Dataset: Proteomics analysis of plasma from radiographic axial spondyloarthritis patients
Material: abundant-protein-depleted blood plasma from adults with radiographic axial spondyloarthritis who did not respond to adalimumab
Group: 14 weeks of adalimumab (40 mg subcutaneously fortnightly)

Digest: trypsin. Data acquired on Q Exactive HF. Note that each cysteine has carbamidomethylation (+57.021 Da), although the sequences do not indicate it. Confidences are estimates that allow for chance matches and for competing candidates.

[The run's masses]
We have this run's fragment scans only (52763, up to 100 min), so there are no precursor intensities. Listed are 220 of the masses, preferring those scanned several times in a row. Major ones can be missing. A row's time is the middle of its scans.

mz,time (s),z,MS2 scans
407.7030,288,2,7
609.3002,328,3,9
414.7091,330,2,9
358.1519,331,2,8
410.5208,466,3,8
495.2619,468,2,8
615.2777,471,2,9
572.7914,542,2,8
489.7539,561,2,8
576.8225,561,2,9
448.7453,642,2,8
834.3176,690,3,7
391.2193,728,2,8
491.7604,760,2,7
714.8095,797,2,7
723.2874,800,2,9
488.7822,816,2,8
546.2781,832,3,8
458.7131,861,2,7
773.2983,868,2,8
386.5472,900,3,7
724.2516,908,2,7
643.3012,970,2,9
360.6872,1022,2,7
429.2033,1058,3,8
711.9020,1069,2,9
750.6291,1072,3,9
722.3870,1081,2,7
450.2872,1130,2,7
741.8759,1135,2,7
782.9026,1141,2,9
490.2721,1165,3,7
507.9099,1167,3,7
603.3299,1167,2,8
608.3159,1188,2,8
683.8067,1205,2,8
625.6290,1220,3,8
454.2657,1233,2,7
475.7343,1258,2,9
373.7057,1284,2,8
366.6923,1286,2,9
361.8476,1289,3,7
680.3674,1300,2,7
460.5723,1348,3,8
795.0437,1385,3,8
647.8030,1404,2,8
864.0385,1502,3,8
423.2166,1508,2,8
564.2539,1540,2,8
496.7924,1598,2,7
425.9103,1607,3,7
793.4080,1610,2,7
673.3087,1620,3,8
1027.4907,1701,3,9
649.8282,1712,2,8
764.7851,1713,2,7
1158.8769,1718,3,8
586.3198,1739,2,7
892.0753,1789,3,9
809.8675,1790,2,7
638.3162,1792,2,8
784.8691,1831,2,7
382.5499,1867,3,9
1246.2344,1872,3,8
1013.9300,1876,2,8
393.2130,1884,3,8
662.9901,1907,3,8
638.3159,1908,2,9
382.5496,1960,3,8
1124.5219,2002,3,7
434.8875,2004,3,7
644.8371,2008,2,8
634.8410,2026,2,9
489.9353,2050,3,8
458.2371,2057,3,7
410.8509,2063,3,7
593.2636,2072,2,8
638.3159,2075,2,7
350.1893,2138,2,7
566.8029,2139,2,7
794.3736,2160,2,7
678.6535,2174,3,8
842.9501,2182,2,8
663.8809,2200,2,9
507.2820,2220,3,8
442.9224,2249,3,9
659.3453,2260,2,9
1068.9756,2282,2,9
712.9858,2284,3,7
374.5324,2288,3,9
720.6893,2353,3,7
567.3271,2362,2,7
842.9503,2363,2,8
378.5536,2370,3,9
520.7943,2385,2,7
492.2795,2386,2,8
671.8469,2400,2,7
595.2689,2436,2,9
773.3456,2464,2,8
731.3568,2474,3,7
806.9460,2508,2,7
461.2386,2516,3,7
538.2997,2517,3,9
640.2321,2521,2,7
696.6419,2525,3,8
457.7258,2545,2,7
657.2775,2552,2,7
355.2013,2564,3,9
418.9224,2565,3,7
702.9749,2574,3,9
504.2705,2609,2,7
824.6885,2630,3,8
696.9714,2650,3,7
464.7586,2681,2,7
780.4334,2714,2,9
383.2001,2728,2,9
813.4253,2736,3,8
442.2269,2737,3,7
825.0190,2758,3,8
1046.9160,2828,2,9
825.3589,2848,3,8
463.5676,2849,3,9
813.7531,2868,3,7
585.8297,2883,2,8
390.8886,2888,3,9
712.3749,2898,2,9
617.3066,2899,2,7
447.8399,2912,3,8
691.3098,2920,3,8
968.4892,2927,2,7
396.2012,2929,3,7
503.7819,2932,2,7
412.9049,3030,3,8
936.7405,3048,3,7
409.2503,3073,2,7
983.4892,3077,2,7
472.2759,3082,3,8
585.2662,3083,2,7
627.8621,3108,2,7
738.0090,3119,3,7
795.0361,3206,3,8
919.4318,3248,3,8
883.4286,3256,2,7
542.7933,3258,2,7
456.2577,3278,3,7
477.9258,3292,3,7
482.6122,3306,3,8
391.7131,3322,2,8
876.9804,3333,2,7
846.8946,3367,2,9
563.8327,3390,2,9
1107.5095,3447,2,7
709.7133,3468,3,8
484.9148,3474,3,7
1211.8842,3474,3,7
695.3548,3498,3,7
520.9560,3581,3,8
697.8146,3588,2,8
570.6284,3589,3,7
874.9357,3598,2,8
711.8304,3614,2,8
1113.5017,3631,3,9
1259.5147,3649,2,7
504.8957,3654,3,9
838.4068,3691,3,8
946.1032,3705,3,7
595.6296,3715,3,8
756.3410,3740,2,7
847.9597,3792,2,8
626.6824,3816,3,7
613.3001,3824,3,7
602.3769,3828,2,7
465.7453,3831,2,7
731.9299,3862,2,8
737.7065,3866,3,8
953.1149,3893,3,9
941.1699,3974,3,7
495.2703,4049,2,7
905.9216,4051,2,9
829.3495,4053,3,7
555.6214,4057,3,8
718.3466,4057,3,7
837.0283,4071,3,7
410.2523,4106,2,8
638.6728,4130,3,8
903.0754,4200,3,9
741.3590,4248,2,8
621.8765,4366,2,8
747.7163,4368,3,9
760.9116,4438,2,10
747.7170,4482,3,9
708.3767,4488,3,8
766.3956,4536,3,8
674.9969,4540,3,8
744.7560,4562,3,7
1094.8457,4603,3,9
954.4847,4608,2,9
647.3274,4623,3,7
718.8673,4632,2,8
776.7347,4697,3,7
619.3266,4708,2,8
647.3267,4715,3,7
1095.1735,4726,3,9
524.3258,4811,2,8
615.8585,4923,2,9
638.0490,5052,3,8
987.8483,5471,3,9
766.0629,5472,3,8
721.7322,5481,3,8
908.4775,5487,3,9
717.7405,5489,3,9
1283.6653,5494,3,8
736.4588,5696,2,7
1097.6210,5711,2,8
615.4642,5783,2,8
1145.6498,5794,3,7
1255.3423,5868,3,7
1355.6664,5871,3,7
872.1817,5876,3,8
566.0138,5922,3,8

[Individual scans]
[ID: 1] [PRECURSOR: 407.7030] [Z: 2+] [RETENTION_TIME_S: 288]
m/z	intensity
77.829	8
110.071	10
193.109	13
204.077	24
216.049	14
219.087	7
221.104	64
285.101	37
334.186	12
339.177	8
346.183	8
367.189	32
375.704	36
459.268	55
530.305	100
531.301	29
Sequences that fit: {"M[+15.9949]HAINGR": "very strong, 99%"}
From: Ceruloplasmin (CP, P00450)
What each peak is:
- 346.183: y3
- 459.268: y4
- 530.305: y5
- 334.186: y6 2+
- 285.101: b2
- 221.104: b2-CH4SO
- 375.704: precursor-CH4SO 2+
- 110.071: H immonium

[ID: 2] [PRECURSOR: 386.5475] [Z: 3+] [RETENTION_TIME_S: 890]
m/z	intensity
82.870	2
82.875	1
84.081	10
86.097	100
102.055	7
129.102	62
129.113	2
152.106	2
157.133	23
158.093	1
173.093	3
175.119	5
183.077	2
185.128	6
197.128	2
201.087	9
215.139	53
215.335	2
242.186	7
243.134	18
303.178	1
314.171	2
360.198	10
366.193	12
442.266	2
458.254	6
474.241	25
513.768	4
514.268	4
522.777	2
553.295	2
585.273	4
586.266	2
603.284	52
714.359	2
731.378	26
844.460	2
Sequences that fit: {"LEALKENGGAR": "very strong, 99%"}
From: Apolipoprotein A-I (APOA1, P02647)
What each peak is:
- 175.119: y1
- 303.178: y3
- 360.198: y4
- 474.241: y5
- 603.284: y6
- 731.378: y7
- 366.193: y7 2+
- 844.460: y8
- 458.254: y9 2+
- 522.777: y10 2+
- 243.134: b2
- 314.171: b3
- 158.093: y1-NH3
- 585.273: y6-H2O
- 714.359: y7-NH3
- 513.768: y10-H2O 2+
- 215.139: a2
- 157.133: int. AL-CO
- 173.093: int. EA-CO
- 183.077: int. EA-H2O
- 185.128: int. AL
- 201.087: int. EA
- 242.186: int. LK
- 442.266: int. EALK
- 84.081: K-NH3 immonium
- 86.097: L/I immonium
- 102.055: E immonium
- 129.113: R immonium
- 514.268: y10-H2O 2+ 13C

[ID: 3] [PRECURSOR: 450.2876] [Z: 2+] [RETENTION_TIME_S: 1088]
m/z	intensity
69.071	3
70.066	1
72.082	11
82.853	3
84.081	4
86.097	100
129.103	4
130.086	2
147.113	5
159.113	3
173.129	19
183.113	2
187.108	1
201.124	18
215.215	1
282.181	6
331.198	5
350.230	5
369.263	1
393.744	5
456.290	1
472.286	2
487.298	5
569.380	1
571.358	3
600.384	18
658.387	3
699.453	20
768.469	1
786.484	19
Sequences that fit: {"ISVIRPSK": "very strong, 99%"}
From: Complement factor B (CFB, P00751)
What each peak is:
- 147.113: y1
- 331.198: y3
- 487.298: y4
- 600.384: y5
- 699.453: y6
- 350.230: y6 2+
- 786.484: y7
- 393.744: y7 2+
- 201.124: b2
- 569.380: b5
- 129.103: y1-H2O
- 130.086: y1-NH3
- 768.469: y7-H2O
- 183.113: b2-H2O
- 282.181: b3-H2O
- 173.129: a2
- 159.113: int. SV-CO
- 187.108: int. SV
- 369.263: int. VIR
- 70.066: P immonium
- 72.082: V immonium
- 84.081: K-NH3 immonium
- 86.097: L/I immonium

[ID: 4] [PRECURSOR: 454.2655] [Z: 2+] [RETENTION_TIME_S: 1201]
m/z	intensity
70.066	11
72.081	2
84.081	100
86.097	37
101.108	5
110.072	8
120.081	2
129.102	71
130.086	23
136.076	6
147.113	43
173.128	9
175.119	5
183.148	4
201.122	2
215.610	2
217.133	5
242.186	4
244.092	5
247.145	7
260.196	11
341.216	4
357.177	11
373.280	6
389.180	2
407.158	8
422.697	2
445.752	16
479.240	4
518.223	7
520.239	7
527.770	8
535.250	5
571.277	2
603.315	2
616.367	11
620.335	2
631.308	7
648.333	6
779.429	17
Sequences that fit: {"KYNELLK": "very strong, 99%"}
From: Clusterin (CLU, P10909)
What each peak is:
- 147.113: y1
- 260.196: y2
- 373.280: y3
- 616.367: y5
- 779.429: y6
- 535.250: b4
- 648.333: b5
- 129.102: y1-H2O
- 130.086: y1-NH3
- 242.186: y2-H2O
- 389.180: b3-NH3
- 518.223: b4-NH3
- 631.308: b5-NH3
- 101.108: a1
- 620.335: a5
- 445.752: precursor-NH3 2+
- 244.092: int. NE
- 357.177: int. NEL
- 407.158: int. YNE
- 520.239: int. YNEL
- 84.081: K-NH3 immonium
- 86.097: L/I immonium
- 136.076: Y immonium

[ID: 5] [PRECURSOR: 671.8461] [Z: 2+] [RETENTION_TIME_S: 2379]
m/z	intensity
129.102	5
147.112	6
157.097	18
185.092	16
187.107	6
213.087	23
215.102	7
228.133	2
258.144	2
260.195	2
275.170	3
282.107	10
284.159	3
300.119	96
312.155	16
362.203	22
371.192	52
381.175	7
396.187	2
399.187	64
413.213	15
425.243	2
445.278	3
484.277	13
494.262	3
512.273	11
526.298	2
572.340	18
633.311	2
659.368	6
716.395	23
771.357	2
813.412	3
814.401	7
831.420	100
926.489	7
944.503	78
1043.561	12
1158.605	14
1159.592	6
Sequences that fit: {"SPDVIN[+0.9840]GSPISQK": "very strong, 99%"}
From: Complement factor H (CFH, P08603)
What each peak is:
- 147.112: y1
- 275.170: y2
- 362.203: y3
- 572.340: y5
- 659.368: y6
- 716.395: y7
- 831.420: y8
- 944.503: y9
- 1043.561: y10
- 1158.605: y11
- 185.092: b2
- 300.119: b3
- 399.187: b4
- 512.273: b5
- 771.357: b8
- 129.102: y1-H2O
- 258.144: y2-NH3
- 813.412: y8-H2O
- 814.401: y8-NH3
- 926.489: y9-H2O
- 282.107: b3-H2O
- 381.175: b4-H2O
- 494.262: b5-H2O
- 157.097: a2
- 371.192: a4
- 484.277: a5
- 187.107: int. DV-CO
- 213.087: int. PD
- 215.102: int. DV
- 312.155: int. PDV

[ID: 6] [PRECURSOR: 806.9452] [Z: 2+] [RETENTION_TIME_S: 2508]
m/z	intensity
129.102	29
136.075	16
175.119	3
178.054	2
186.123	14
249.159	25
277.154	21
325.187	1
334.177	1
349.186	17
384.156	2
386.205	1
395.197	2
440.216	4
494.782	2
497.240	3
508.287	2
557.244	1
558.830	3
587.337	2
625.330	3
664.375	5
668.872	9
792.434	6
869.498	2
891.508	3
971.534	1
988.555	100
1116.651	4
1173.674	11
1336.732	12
Sequences that fit: {"YIYGKPVQGVAYVR": "very strong, 99%"}
From: Complement C4-A (C4A, P0C0L4) (or a close relative)
What each peak is:
- 175.119: y1
- 508.287: y4
- 664.375: y6
- 792.434: y7
- 891.508: y8
- 988.555: y9
- 494.782: y9 2+
- 1116.651: y10
- 558.830: y10 2+
- 1173.674: y11
- 587.337: y11 2+
- 1336.732: y12
- 668.872: y12 2+
- 277.154: b2
- 440.216: b3
- 497.240: b4
- 625.330: b5
- 971.534: y9-NH3
- 249.159: a2
- 186.123: int. GK
- 325.187: int. PVQ
- 334.177: int. IYG
- 349.186: int. YGK
- 136.075: Y immonium

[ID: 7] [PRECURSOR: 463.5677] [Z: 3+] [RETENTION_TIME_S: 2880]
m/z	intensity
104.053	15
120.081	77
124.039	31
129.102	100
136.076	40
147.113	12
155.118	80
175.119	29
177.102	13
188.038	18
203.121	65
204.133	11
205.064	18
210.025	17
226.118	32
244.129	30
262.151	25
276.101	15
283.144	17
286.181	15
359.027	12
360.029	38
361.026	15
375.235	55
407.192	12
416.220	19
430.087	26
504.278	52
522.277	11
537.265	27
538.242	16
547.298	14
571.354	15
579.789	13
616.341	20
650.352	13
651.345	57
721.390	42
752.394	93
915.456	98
Sequences that fit: {"VMDKYTFELSR": "very strong, 99%"}
From: Vitamin D-binding protein (GC, P02774)
What each peak is:
- 175.119: y1
- 262.151: y2
- 375.235: y3
- 504.278: y4
- 651.345: y5
- 752.394: y6
- 915.456: y7
- 522.277: y8 2+
- 579.789: y9 2+
- 244.129: y4-NH3 2+
- 203.121: a2
- 407.192: int. DKY
- 104.053: M immonium
- 120.081: F immonium
- 136.076: Y immonium

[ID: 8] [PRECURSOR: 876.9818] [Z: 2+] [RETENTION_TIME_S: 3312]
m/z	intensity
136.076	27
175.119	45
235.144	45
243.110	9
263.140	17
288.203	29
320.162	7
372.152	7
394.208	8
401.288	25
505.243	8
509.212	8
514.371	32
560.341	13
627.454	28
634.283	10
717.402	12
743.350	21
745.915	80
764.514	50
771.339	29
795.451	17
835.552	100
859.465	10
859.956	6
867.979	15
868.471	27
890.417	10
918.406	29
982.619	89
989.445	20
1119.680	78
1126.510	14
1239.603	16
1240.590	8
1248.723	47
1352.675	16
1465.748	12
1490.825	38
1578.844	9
Sequences that fit: {"YVGGQEHFAHLLILR": "very strong, 99%"}
From: Alpha-1-acid glycoprotein 1 (ORM1, P02763)
What each peak is:
- 175.119: y1
- 288.203: y2
- 401.288: y3
- 514.371: y4
- 627.454: y5
- 764.514: y6
- 835.552: y7
- 982.619: y8
- 1119.680: y9
- 560.341: y9 2+
- 1248.723: y10
- 717.402: y12 2+
- 1490.825: y13
- 745.915: y13 2+
- 795.451: y14 2+
- 263.140: b2
- 320.162: b3
- 505.243: b5
- 634.283: b6
- 771.339: b7
- 918.406: b8
- 989.445: b9
- 1126.510: b10
- 1239.603: b11
- 1352.675: b12
- 1465.748: b13
- 1578.844: b14
- 235.144: a2
- 743.350: a7
- 890.417: a8
- 867.979: precursor-H2O 2+
- 868.471: precursor-NH3 2+
- 243.110: int. GGQ
- 372.152: int. GGQE
- 136.076: Y immonium

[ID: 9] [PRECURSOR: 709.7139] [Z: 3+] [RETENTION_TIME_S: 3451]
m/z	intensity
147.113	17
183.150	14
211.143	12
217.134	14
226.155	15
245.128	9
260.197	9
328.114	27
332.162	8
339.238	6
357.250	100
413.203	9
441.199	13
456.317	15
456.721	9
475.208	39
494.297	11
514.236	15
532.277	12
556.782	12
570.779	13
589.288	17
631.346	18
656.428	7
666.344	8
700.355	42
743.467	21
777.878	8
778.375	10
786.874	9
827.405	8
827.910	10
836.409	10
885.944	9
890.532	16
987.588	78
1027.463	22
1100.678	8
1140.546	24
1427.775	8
Sequences that fit: {"GRTCPKPDDLPFSTVVPLK": "very strong, 99%"}
From: Beta-2-glycoprotein 1 (APOH, P02749)
What each peak is:
- 147.113: y1
- 260.197: y2
- 357.250: y3
- 456.317: y4
- 656.428: y6
- 743.467: y7
- 890.532: y8
- 987.588: y9
- 494.297: y9 2+
- 1100.678: y10
- 1427.775: y13
- 475.208: b4
- 700.355: b6
- 456.721: b8 2+
- 1027.463: b9
- 514.236: b9 2+
- 1140.546: b10
- 570.779: b10 2+
- 786.874: b14 2+
- 836.409: b15 2+
- 885.944: b16 2+
- 339.238: y3-H2O
- 777.878: b14-H2O 2+
- 827.405: b15-H2O 2+
- 183.150: int. LP-CO
- 211.143: int. LP
- 217.134: int. PF-CO
- 226.155: int. PK
- 245.128: int. PF
- 328.114: int. PDD
- 332.162: int. PFS
- 441.199: int. PDDL
- 532.277: int. PFSTV
- 631.346: int. PFSTVV
- 666.344: int. PKPDDL
- 778.375: b14-H2O 2+ 13C
- 827.910: b15-H2O 2+ 13C

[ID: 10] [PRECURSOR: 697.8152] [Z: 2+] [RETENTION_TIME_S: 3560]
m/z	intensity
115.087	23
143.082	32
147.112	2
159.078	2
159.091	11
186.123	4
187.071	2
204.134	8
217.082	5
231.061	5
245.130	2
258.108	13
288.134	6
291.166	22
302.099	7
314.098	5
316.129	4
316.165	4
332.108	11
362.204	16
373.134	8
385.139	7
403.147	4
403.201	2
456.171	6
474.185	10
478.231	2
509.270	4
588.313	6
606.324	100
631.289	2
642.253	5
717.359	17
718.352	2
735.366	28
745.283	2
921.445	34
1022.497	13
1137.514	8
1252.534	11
Sequences that fit: {"AADDTWEPFASGK": "very strong, 99%"}
From: Transthyretin (TTR, P02766)
What each peak is:
- 147.112: y1
- 204.134: y2
- 291.166: y3
- 362.204: y4
- 509.270: y5
- 606.324: y6
- 735.366: y7
- 921.445: y8
- 1022.497: y9
- 1137.514: y10
- 1252.534: y11
- 143.082: b2
- 258.108: b3
- 373.134: b4
- 474.185: b5
- 186.123: y2-H2O
- 588.313: y6-H2O
- 717.359: y7-H2O
- 456.171: b5-H2O
- 642.253: b6-H2O
- 115.087: a2
- 159.078: int. AS
- 187.071: int. AD
- 217.082: int. DT
- 231.061: int. DD
- 245.130: int. PF
- 288.134: int. TW
- 302.099: int. ADD
- 314.098: int. DDT-H2O
- 316.129: int. WE
- 316.165: int. PFA
- 332.108: int. DDT
- 403.147: int. ADDT
- 159.091: W immonium

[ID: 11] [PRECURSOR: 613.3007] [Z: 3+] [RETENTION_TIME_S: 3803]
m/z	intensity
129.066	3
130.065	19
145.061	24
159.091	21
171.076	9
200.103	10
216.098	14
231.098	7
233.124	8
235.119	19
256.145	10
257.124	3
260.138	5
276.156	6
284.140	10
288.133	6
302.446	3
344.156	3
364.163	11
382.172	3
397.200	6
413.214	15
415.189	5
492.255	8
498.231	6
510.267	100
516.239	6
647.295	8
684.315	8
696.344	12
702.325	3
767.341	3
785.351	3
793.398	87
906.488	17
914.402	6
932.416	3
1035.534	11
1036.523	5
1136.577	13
Sequences that fit: {"SGAQATWTELPWPHEK": "very strong, 99%"}
From: Hemopexin (HPX, P02790)
What each peak is:
- 276.156: y2
- 413.214: y3
- 510.267: y4
- 696.344: y5
- 793.398: y6
- 397.200: y6 2+
- 906.488: y7
- 1035.534: y8
- 1136.577: y9
- 145.061: b2
- 216.098: b3
- 344.156: b4
- 415.189: b5
- 516.239: b6
- 702.325: b7
- 932.416: b9
- 492.255: y4-H2O
- 498.231: b6-H2O
- 684.315: b7-H2O
- 785.351: b8-H2O
- 914.402: b9-H2O
- 129.066: int. GA
- 200.103: int. AQ
- 231.098: int. TE
- 235.119: int. PH
- 256.145: int. PW-CO
- 257.124: int. GAQ
- 260.138: int. TW-CO
- 284.140: int. PW
- 288.133: int. TW
- 364.163: int. PHE
- 647.295: int. PWPHE
- 159.091: W immonium

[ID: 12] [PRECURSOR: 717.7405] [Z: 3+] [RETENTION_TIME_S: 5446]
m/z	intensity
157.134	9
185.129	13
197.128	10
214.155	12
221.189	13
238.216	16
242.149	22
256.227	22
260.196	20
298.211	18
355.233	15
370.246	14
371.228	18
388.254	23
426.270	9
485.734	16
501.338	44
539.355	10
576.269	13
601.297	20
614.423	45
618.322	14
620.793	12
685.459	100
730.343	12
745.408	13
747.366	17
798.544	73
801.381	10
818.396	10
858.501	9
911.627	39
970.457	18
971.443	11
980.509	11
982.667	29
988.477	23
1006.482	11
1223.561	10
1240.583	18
Sequences that fit: {"QLYNVEATSYALLALLQLK": "very strong, 99%"}
From: Complement C3 (C3, P01024)
What each peak is:
- 260.196: y2
- 388.254: y3
- 501.338: y4
- 614.423: y5
- 685.459: y6
- 798.544: y7
- 911.627: y8
- 982.667: y9
- 242.149: b2
- 618.322: b5
- 747.366: b6
- 818.396: b7
- 1006.482: b9
- 1240.583: b11
- 370.246: y3-H2O
- 371.228: y3-NH3
- 601.297: b5-NH3
- 730.343: b6-NH3
- 801.381: b7-NH3
- 988.477: b9-H2O
- 1223.561: b11-NH3
- 214.155: a2
- 157.134: int. AL-CO
- 185.129: int. AL
- 298.211: int. ALL
- 355.233: int. LLQ
- 426.270: int. ALLQ

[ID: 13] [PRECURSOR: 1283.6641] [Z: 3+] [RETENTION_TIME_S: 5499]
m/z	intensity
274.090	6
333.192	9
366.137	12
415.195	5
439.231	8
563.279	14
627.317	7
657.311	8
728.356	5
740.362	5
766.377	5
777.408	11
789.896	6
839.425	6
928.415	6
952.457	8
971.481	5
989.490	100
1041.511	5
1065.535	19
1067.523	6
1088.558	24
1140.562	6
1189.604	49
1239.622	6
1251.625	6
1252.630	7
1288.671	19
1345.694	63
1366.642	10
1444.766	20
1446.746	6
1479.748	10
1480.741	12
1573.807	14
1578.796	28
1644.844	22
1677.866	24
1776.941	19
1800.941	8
Sequences that fit: {"KYFPETWIWDLVVVNSAGVAEVGVTVPDTITEWK": "very strong, 99%"}
From: Alpha-2-macroglobulin (A2M, P01023)
What each peak is:
- 333.192: y2
- 563.279: y4
- 777.408: y6
- 989.490: y8
- 1088.558: y9
- 1189.604: y10
- 1288.671: y11
- 1345.694: y12
- 1444.766: y13
- 1573.807: y14
- 1644.844: y15
- 1800.941: y17
- 439.231: b3
- 766.377: b6
- 952.457: b7
- 1065.535: b8
- 1251.625: b9
- 1366.642: b10
- 1479.748: b11
- 740.362: b11 2+
- 1578.796: b12
- 789.896: b12 2+
- 1677.866: b13
- 839.425: b13 2+
- 1776.941: b14
- 1252.630: b22 2+
- 971.481: y8-H2O
- 415.195: int. IWD
- 657.311: int. PDTITE
- 1480.741: b11 13C

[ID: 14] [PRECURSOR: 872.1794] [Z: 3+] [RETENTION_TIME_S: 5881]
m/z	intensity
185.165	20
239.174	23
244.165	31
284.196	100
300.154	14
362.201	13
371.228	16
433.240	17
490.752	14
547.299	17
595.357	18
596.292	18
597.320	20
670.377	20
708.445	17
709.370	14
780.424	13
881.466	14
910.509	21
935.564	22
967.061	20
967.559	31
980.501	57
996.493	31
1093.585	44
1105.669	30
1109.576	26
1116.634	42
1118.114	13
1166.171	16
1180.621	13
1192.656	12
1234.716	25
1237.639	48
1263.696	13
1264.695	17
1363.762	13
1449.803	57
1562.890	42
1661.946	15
Sequences that fit: {"GLLVGEILSAVLSQEGINILTHLPK": "very strong, 99%"}
From: Complement C5 (C5, P01031)
What each peak is:
- 244.165: y2
- 595.357: y5
- 708.445: y6
- 935.564: y8
- 1105.669: y10
- 1234.716: y11
- 1449.803: y13
- 1562.890: y14
- 1661.946: y15
- 910.509: y17 2+
- 967.061: y18 2+
- 1116.634: y21 2+
- 1166.171: y22 2+
- 284.196: b3
- 300.154: int. GEI
- 371.228: int. LSAV
- 967.559: y18 2+ 13C
Probably co-isolated: LHLETDSLALVALGALDTALYAAGSK (3+, m/z 871.81): y4 362.201, y5 433.240, y8 780.424, y9 881.466, b9 980.501, y10 996.493, b10 1093.585, y11 1109.576, y12 1180.621, b11 1192.656, y13 1237.639, b12 1263.696

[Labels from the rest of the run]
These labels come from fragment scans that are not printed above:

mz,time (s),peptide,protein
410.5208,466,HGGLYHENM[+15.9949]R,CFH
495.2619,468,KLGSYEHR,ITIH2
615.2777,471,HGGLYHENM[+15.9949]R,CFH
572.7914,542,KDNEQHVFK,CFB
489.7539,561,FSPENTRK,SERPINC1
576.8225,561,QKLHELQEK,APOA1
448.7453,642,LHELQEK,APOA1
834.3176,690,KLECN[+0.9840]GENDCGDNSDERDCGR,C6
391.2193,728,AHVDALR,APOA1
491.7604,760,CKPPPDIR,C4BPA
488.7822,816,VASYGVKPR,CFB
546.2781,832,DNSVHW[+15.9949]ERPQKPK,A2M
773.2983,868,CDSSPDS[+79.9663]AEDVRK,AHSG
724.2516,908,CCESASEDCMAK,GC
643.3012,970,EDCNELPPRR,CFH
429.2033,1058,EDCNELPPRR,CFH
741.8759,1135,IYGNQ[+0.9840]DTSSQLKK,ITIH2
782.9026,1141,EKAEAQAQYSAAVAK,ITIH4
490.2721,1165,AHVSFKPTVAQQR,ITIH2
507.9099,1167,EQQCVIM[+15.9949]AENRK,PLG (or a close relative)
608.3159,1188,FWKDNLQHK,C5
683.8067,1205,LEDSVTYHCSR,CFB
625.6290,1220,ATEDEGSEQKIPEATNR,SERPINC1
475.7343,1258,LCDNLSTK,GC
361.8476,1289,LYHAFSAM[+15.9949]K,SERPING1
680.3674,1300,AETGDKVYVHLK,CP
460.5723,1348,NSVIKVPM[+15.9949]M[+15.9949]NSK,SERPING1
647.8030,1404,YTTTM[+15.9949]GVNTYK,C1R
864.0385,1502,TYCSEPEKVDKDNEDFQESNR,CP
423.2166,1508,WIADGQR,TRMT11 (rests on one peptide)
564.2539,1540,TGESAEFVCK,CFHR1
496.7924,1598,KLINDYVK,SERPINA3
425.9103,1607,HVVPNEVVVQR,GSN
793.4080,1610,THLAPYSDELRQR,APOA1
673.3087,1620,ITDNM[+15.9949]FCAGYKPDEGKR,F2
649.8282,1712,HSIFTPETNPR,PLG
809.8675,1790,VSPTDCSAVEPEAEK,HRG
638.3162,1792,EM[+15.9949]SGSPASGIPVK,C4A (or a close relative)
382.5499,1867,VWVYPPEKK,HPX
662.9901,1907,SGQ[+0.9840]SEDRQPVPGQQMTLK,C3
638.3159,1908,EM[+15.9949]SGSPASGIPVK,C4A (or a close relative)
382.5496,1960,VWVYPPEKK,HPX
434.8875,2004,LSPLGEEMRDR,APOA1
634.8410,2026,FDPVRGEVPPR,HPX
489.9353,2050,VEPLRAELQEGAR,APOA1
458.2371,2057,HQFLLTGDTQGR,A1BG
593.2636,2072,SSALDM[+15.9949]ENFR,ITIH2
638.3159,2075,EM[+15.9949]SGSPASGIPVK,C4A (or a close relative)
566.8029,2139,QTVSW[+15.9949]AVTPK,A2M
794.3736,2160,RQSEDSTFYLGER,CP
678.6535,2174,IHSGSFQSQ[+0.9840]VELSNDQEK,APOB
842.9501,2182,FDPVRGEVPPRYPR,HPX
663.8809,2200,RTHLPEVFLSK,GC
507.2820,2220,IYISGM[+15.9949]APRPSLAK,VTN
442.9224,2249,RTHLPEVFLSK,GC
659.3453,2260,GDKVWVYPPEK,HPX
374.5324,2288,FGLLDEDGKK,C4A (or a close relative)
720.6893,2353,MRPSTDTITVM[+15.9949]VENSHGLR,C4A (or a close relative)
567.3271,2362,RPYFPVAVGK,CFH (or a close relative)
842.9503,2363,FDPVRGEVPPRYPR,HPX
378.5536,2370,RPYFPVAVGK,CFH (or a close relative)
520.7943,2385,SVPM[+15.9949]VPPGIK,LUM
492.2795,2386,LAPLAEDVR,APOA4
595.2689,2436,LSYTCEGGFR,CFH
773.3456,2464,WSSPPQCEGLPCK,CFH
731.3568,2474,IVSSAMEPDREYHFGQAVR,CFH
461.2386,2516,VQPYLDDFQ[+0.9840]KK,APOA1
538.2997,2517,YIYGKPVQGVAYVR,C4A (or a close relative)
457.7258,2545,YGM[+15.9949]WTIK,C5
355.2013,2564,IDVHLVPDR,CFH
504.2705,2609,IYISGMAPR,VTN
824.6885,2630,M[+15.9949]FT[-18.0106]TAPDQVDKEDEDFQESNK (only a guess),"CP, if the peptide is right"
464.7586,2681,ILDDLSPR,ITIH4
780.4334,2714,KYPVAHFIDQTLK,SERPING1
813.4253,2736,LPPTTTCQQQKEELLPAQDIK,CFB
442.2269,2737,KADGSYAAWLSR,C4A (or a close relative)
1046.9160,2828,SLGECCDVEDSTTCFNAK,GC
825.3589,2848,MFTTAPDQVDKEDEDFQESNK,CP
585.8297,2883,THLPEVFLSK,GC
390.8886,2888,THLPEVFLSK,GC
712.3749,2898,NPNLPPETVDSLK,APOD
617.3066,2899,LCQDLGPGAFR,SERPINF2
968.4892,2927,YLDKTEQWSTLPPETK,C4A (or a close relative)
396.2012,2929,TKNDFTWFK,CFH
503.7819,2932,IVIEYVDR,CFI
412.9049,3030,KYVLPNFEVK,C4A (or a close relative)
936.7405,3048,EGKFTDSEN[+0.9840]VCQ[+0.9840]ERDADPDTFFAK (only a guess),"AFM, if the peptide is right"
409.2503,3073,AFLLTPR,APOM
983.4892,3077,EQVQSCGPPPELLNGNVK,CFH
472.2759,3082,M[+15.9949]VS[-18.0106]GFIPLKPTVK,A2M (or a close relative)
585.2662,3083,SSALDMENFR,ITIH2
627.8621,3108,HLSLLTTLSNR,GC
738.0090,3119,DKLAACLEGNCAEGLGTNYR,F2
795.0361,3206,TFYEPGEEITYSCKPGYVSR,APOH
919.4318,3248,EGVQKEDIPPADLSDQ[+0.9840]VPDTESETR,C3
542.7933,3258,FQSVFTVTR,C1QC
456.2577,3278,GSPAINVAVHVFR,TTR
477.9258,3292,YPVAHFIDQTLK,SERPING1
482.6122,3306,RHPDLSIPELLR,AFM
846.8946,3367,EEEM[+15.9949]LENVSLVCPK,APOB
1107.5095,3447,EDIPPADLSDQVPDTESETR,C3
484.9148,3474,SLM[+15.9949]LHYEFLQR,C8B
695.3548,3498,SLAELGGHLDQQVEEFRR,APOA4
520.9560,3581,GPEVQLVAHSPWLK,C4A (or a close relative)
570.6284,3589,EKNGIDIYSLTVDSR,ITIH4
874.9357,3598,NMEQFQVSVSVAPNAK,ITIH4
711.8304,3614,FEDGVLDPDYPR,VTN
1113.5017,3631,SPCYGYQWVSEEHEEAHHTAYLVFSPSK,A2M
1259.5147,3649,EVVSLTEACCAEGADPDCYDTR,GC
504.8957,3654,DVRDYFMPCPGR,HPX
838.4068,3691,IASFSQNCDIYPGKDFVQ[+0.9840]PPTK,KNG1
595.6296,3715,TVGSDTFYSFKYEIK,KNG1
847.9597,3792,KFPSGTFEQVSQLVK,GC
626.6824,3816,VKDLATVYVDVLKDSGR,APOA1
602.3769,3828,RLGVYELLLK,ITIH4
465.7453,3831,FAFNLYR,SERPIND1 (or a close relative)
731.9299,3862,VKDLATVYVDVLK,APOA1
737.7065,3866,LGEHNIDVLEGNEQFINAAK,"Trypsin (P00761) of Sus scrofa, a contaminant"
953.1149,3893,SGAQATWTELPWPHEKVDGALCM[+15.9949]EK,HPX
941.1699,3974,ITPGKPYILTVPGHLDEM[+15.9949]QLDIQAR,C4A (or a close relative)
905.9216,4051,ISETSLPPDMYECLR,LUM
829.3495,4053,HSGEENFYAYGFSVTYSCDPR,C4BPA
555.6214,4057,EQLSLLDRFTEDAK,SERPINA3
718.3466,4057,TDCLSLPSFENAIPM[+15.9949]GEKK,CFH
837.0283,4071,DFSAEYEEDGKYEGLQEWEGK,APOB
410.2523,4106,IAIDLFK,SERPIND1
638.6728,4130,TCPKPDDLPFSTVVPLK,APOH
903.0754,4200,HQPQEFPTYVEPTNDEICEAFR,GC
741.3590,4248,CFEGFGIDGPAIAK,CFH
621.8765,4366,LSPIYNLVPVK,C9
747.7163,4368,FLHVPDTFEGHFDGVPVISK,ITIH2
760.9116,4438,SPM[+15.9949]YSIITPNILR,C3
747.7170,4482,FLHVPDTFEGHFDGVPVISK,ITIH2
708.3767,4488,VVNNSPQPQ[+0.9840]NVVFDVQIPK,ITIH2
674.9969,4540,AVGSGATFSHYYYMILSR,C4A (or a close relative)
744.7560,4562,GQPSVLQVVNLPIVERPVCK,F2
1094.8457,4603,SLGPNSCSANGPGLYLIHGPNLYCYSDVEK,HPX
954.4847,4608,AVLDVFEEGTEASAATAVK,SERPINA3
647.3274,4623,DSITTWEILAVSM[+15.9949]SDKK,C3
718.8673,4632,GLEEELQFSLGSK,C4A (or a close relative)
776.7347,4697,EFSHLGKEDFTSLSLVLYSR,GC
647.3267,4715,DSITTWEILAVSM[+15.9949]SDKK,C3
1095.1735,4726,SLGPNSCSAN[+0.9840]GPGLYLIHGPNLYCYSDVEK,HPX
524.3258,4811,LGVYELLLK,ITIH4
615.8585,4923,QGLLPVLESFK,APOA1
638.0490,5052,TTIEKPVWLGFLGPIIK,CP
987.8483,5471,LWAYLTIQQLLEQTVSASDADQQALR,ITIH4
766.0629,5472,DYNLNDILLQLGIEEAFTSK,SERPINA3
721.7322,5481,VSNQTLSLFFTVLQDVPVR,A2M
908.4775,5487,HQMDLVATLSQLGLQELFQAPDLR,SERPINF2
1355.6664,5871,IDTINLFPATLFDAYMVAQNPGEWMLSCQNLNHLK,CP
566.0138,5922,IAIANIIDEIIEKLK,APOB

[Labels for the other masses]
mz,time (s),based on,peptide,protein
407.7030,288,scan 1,M[+15.9949]HAINGR,CP
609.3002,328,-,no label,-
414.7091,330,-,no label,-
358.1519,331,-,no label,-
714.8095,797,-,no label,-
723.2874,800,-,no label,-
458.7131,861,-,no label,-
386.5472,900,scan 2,LEALKENGGAR,APOA1
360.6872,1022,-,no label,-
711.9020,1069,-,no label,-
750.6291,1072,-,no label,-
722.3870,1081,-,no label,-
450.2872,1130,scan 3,ISVIRPSK,CFB
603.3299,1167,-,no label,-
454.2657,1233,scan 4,KYNELLK,CLU
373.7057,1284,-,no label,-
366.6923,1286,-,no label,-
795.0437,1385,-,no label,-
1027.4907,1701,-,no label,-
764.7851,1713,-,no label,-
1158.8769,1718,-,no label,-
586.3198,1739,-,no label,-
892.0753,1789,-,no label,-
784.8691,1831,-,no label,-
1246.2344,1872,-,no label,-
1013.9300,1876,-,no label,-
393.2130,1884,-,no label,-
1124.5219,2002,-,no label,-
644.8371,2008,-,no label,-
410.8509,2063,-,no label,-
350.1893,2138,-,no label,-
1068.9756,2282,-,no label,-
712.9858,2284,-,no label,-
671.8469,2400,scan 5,SPDVIN[+0.9840]GSPISQK,CFH
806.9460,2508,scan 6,YIYGKPVQGVAYVR,C4A (or a close relative)
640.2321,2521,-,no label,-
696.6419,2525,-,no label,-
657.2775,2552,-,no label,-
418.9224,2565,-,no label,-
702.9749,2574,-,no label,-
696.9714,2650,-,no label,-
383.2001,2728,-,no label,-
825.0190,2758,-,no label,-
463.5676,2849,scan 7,VMDKYTFELSR,GC
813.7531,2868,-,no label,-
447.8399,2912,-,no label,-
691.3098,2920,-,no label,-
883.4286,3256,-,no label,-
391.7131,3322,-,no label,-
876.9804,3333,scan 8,YVGGQEHFAHLLILR,ORM1
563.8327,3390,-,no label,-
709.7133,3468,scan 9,GRTCPKPDDLPFSTVVPLK,APOH
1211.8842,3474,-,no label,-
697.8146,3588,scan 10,AADDTWEPFASGK,TTR
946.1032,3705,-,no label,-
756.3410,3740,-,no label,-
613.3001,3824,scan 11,SGAQATWTELPWPHEK,HPX
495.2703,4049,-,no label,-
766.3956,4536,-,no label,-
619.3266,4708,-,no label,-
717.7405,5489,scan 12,QLYNVEATSYALLALLQLK,C3
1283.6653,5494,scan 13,KYFPETWIWDLVVVNSAGVAEVGVTVPDTITEWK,A2M
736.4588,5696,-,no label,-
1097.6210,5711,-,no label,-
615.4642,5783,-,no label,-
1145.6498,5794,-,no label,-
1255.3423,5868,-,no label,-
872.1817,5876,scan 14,GLLVGEILSAVLSQEGINILTHLPK,C5

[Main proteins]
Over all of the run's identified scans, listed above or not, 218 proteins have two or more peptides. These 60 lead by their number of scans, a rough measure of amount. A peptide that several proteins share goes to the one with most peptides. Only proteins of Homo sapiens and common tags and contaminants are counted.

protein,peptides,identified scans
"Complement C3 (C3, P01024)",269,1195
"Complement factor H (CFH, P08603)",121,1070
"Alpha-2-macroglobulin (A2M, P01023)",226,1034
"Hemopexin (HPX, P02790)",96,999
"Complement C4-A (C4A, P0C0L4)",145,958
"Apolipoprotein B-100 (APOB, P04114)",310,957
"Apolipoprotein A-I (APOA1, P02647)",75,795
"Vitamin D-binding protein (GC, P02774)",80,674
"Ceruloplasmin (CP, P00450)",108,610
"Inter-alpha-trypsin inhibitor heavy chain H4 (ITIH4, Q14624)",68,451
"Plasminogen (PLG, P00747)",80,396
"Complement factor B (CFB, P00751)",77,396
"Inter-alpha-trypsin inhibitor heavy chain H2 (ITIH2, P19823)",51,372
"Plasma protease C1 inhibitor (SERPING1, P05155)",36,345
"Alpha-1-antichymotrypsin (SERPINA3, P01011)",37,336
"Inter-alpha-trypsin inhibitor heavy chain H1 (ITIH1, P19827)",50,311
"Complement C5 (C5, P01031)",88,292
"Antithrombin-III (SERPINC1, P01008)",39,287
"Beta-2-glycoprotein 1 (APOH, P02749)",39,277
"Fibronectin (FN1, P02751)",98,260
"Afamin (AFM, P43652)",55,248
"Kininogen-1 (KNG1, P01042)",47,232
"Prothrombin (F2, P00734)",41,226
"Apolipoprotein A-IV (APOA4, P06727)",49,181
"Gelsolin (GSN, P06396)",44,179
"Vitronectin (VTN, P04004)",29,173
"Transthyretin (TTR, P02766)",21,164
"Alpha-1B-glycoprotein (A1BG, P04217)",35,163
"Complement component C9 (C9, P02748)",40,144
"Complement C1r subcomponent (C1R, P00736)",46,143
"Complement C1s subcomponent (C1S, P09871)",39,140
"Plasma kallikrein (KLKB1, P03952)",40,138
"Complement factor I (CFI, P05156)",39,134
"C4b-binding protein alpha chain (C4BPA, P04003)",31,133
"Alpha-1-acid glycoprotein 1 (ORM1, P02763)",22,132
"Heparin cofactor 2 (SERPIND1, P05546)",32,131
"Clusterin (CLU, P10909)",28,130
"Complement component C6 (C6, P13671)",40,123
"Complement component C8 beta chain (C8B, P07358)",36,119
"Zinc-alpha-2-glycoprotein (AZGP1, P25311)",27,116
"Apolipoprotein E (APOE, P02649)",26,113
"Histidine-rich glycoprotein (HRG, P04196)",27,107
"Alpha-2-antiplasmin (SERPINF2, P08697)",22,100
"Thrombospondin-1 (THBS1, P07996)",42,99
"Complement component C7 (C7, P10643)",40,99
"Retinol-binding protein 4 (RBP4, P02753)",16,98
"Complement component C8 alpha chain (C8A, P07357)",28,91
"Inter-alpha-trypsin inhibitor heavy chain H3 (ITIH3, Q06033)",31,84
"Alpha-2-HS-glycoprotein (AHSG, P02765)",18,84
"Coagulation factor XIII B chain (F13B, P05160)",30,82
"Protein AMBP (AMBP, P02760)",19,80
"Trypsin (P00761, Sus scrofa), a common contaminant",11,78
"Coagulation factor XII (F12, P00748)",19,75
"Apolipoprotein A-II (APOA2, P02652)",13,75
"Keratin, type II cytoskeletal 1 (KRT1, P04264), a common contaminant",34,74
"Serotransferrin (TF, P02787)",42,73
"Complement C2 (C2, P06681)",32,71
"Angiotensinogen (AGT, P01019)",19,68
"N-acetylmuramoyl-L-alanine amidase (PGLYRP2, Q96PD5)",24,64
"Serum paraoxonase/arylesterase 1 (PON1, P27169)",19,64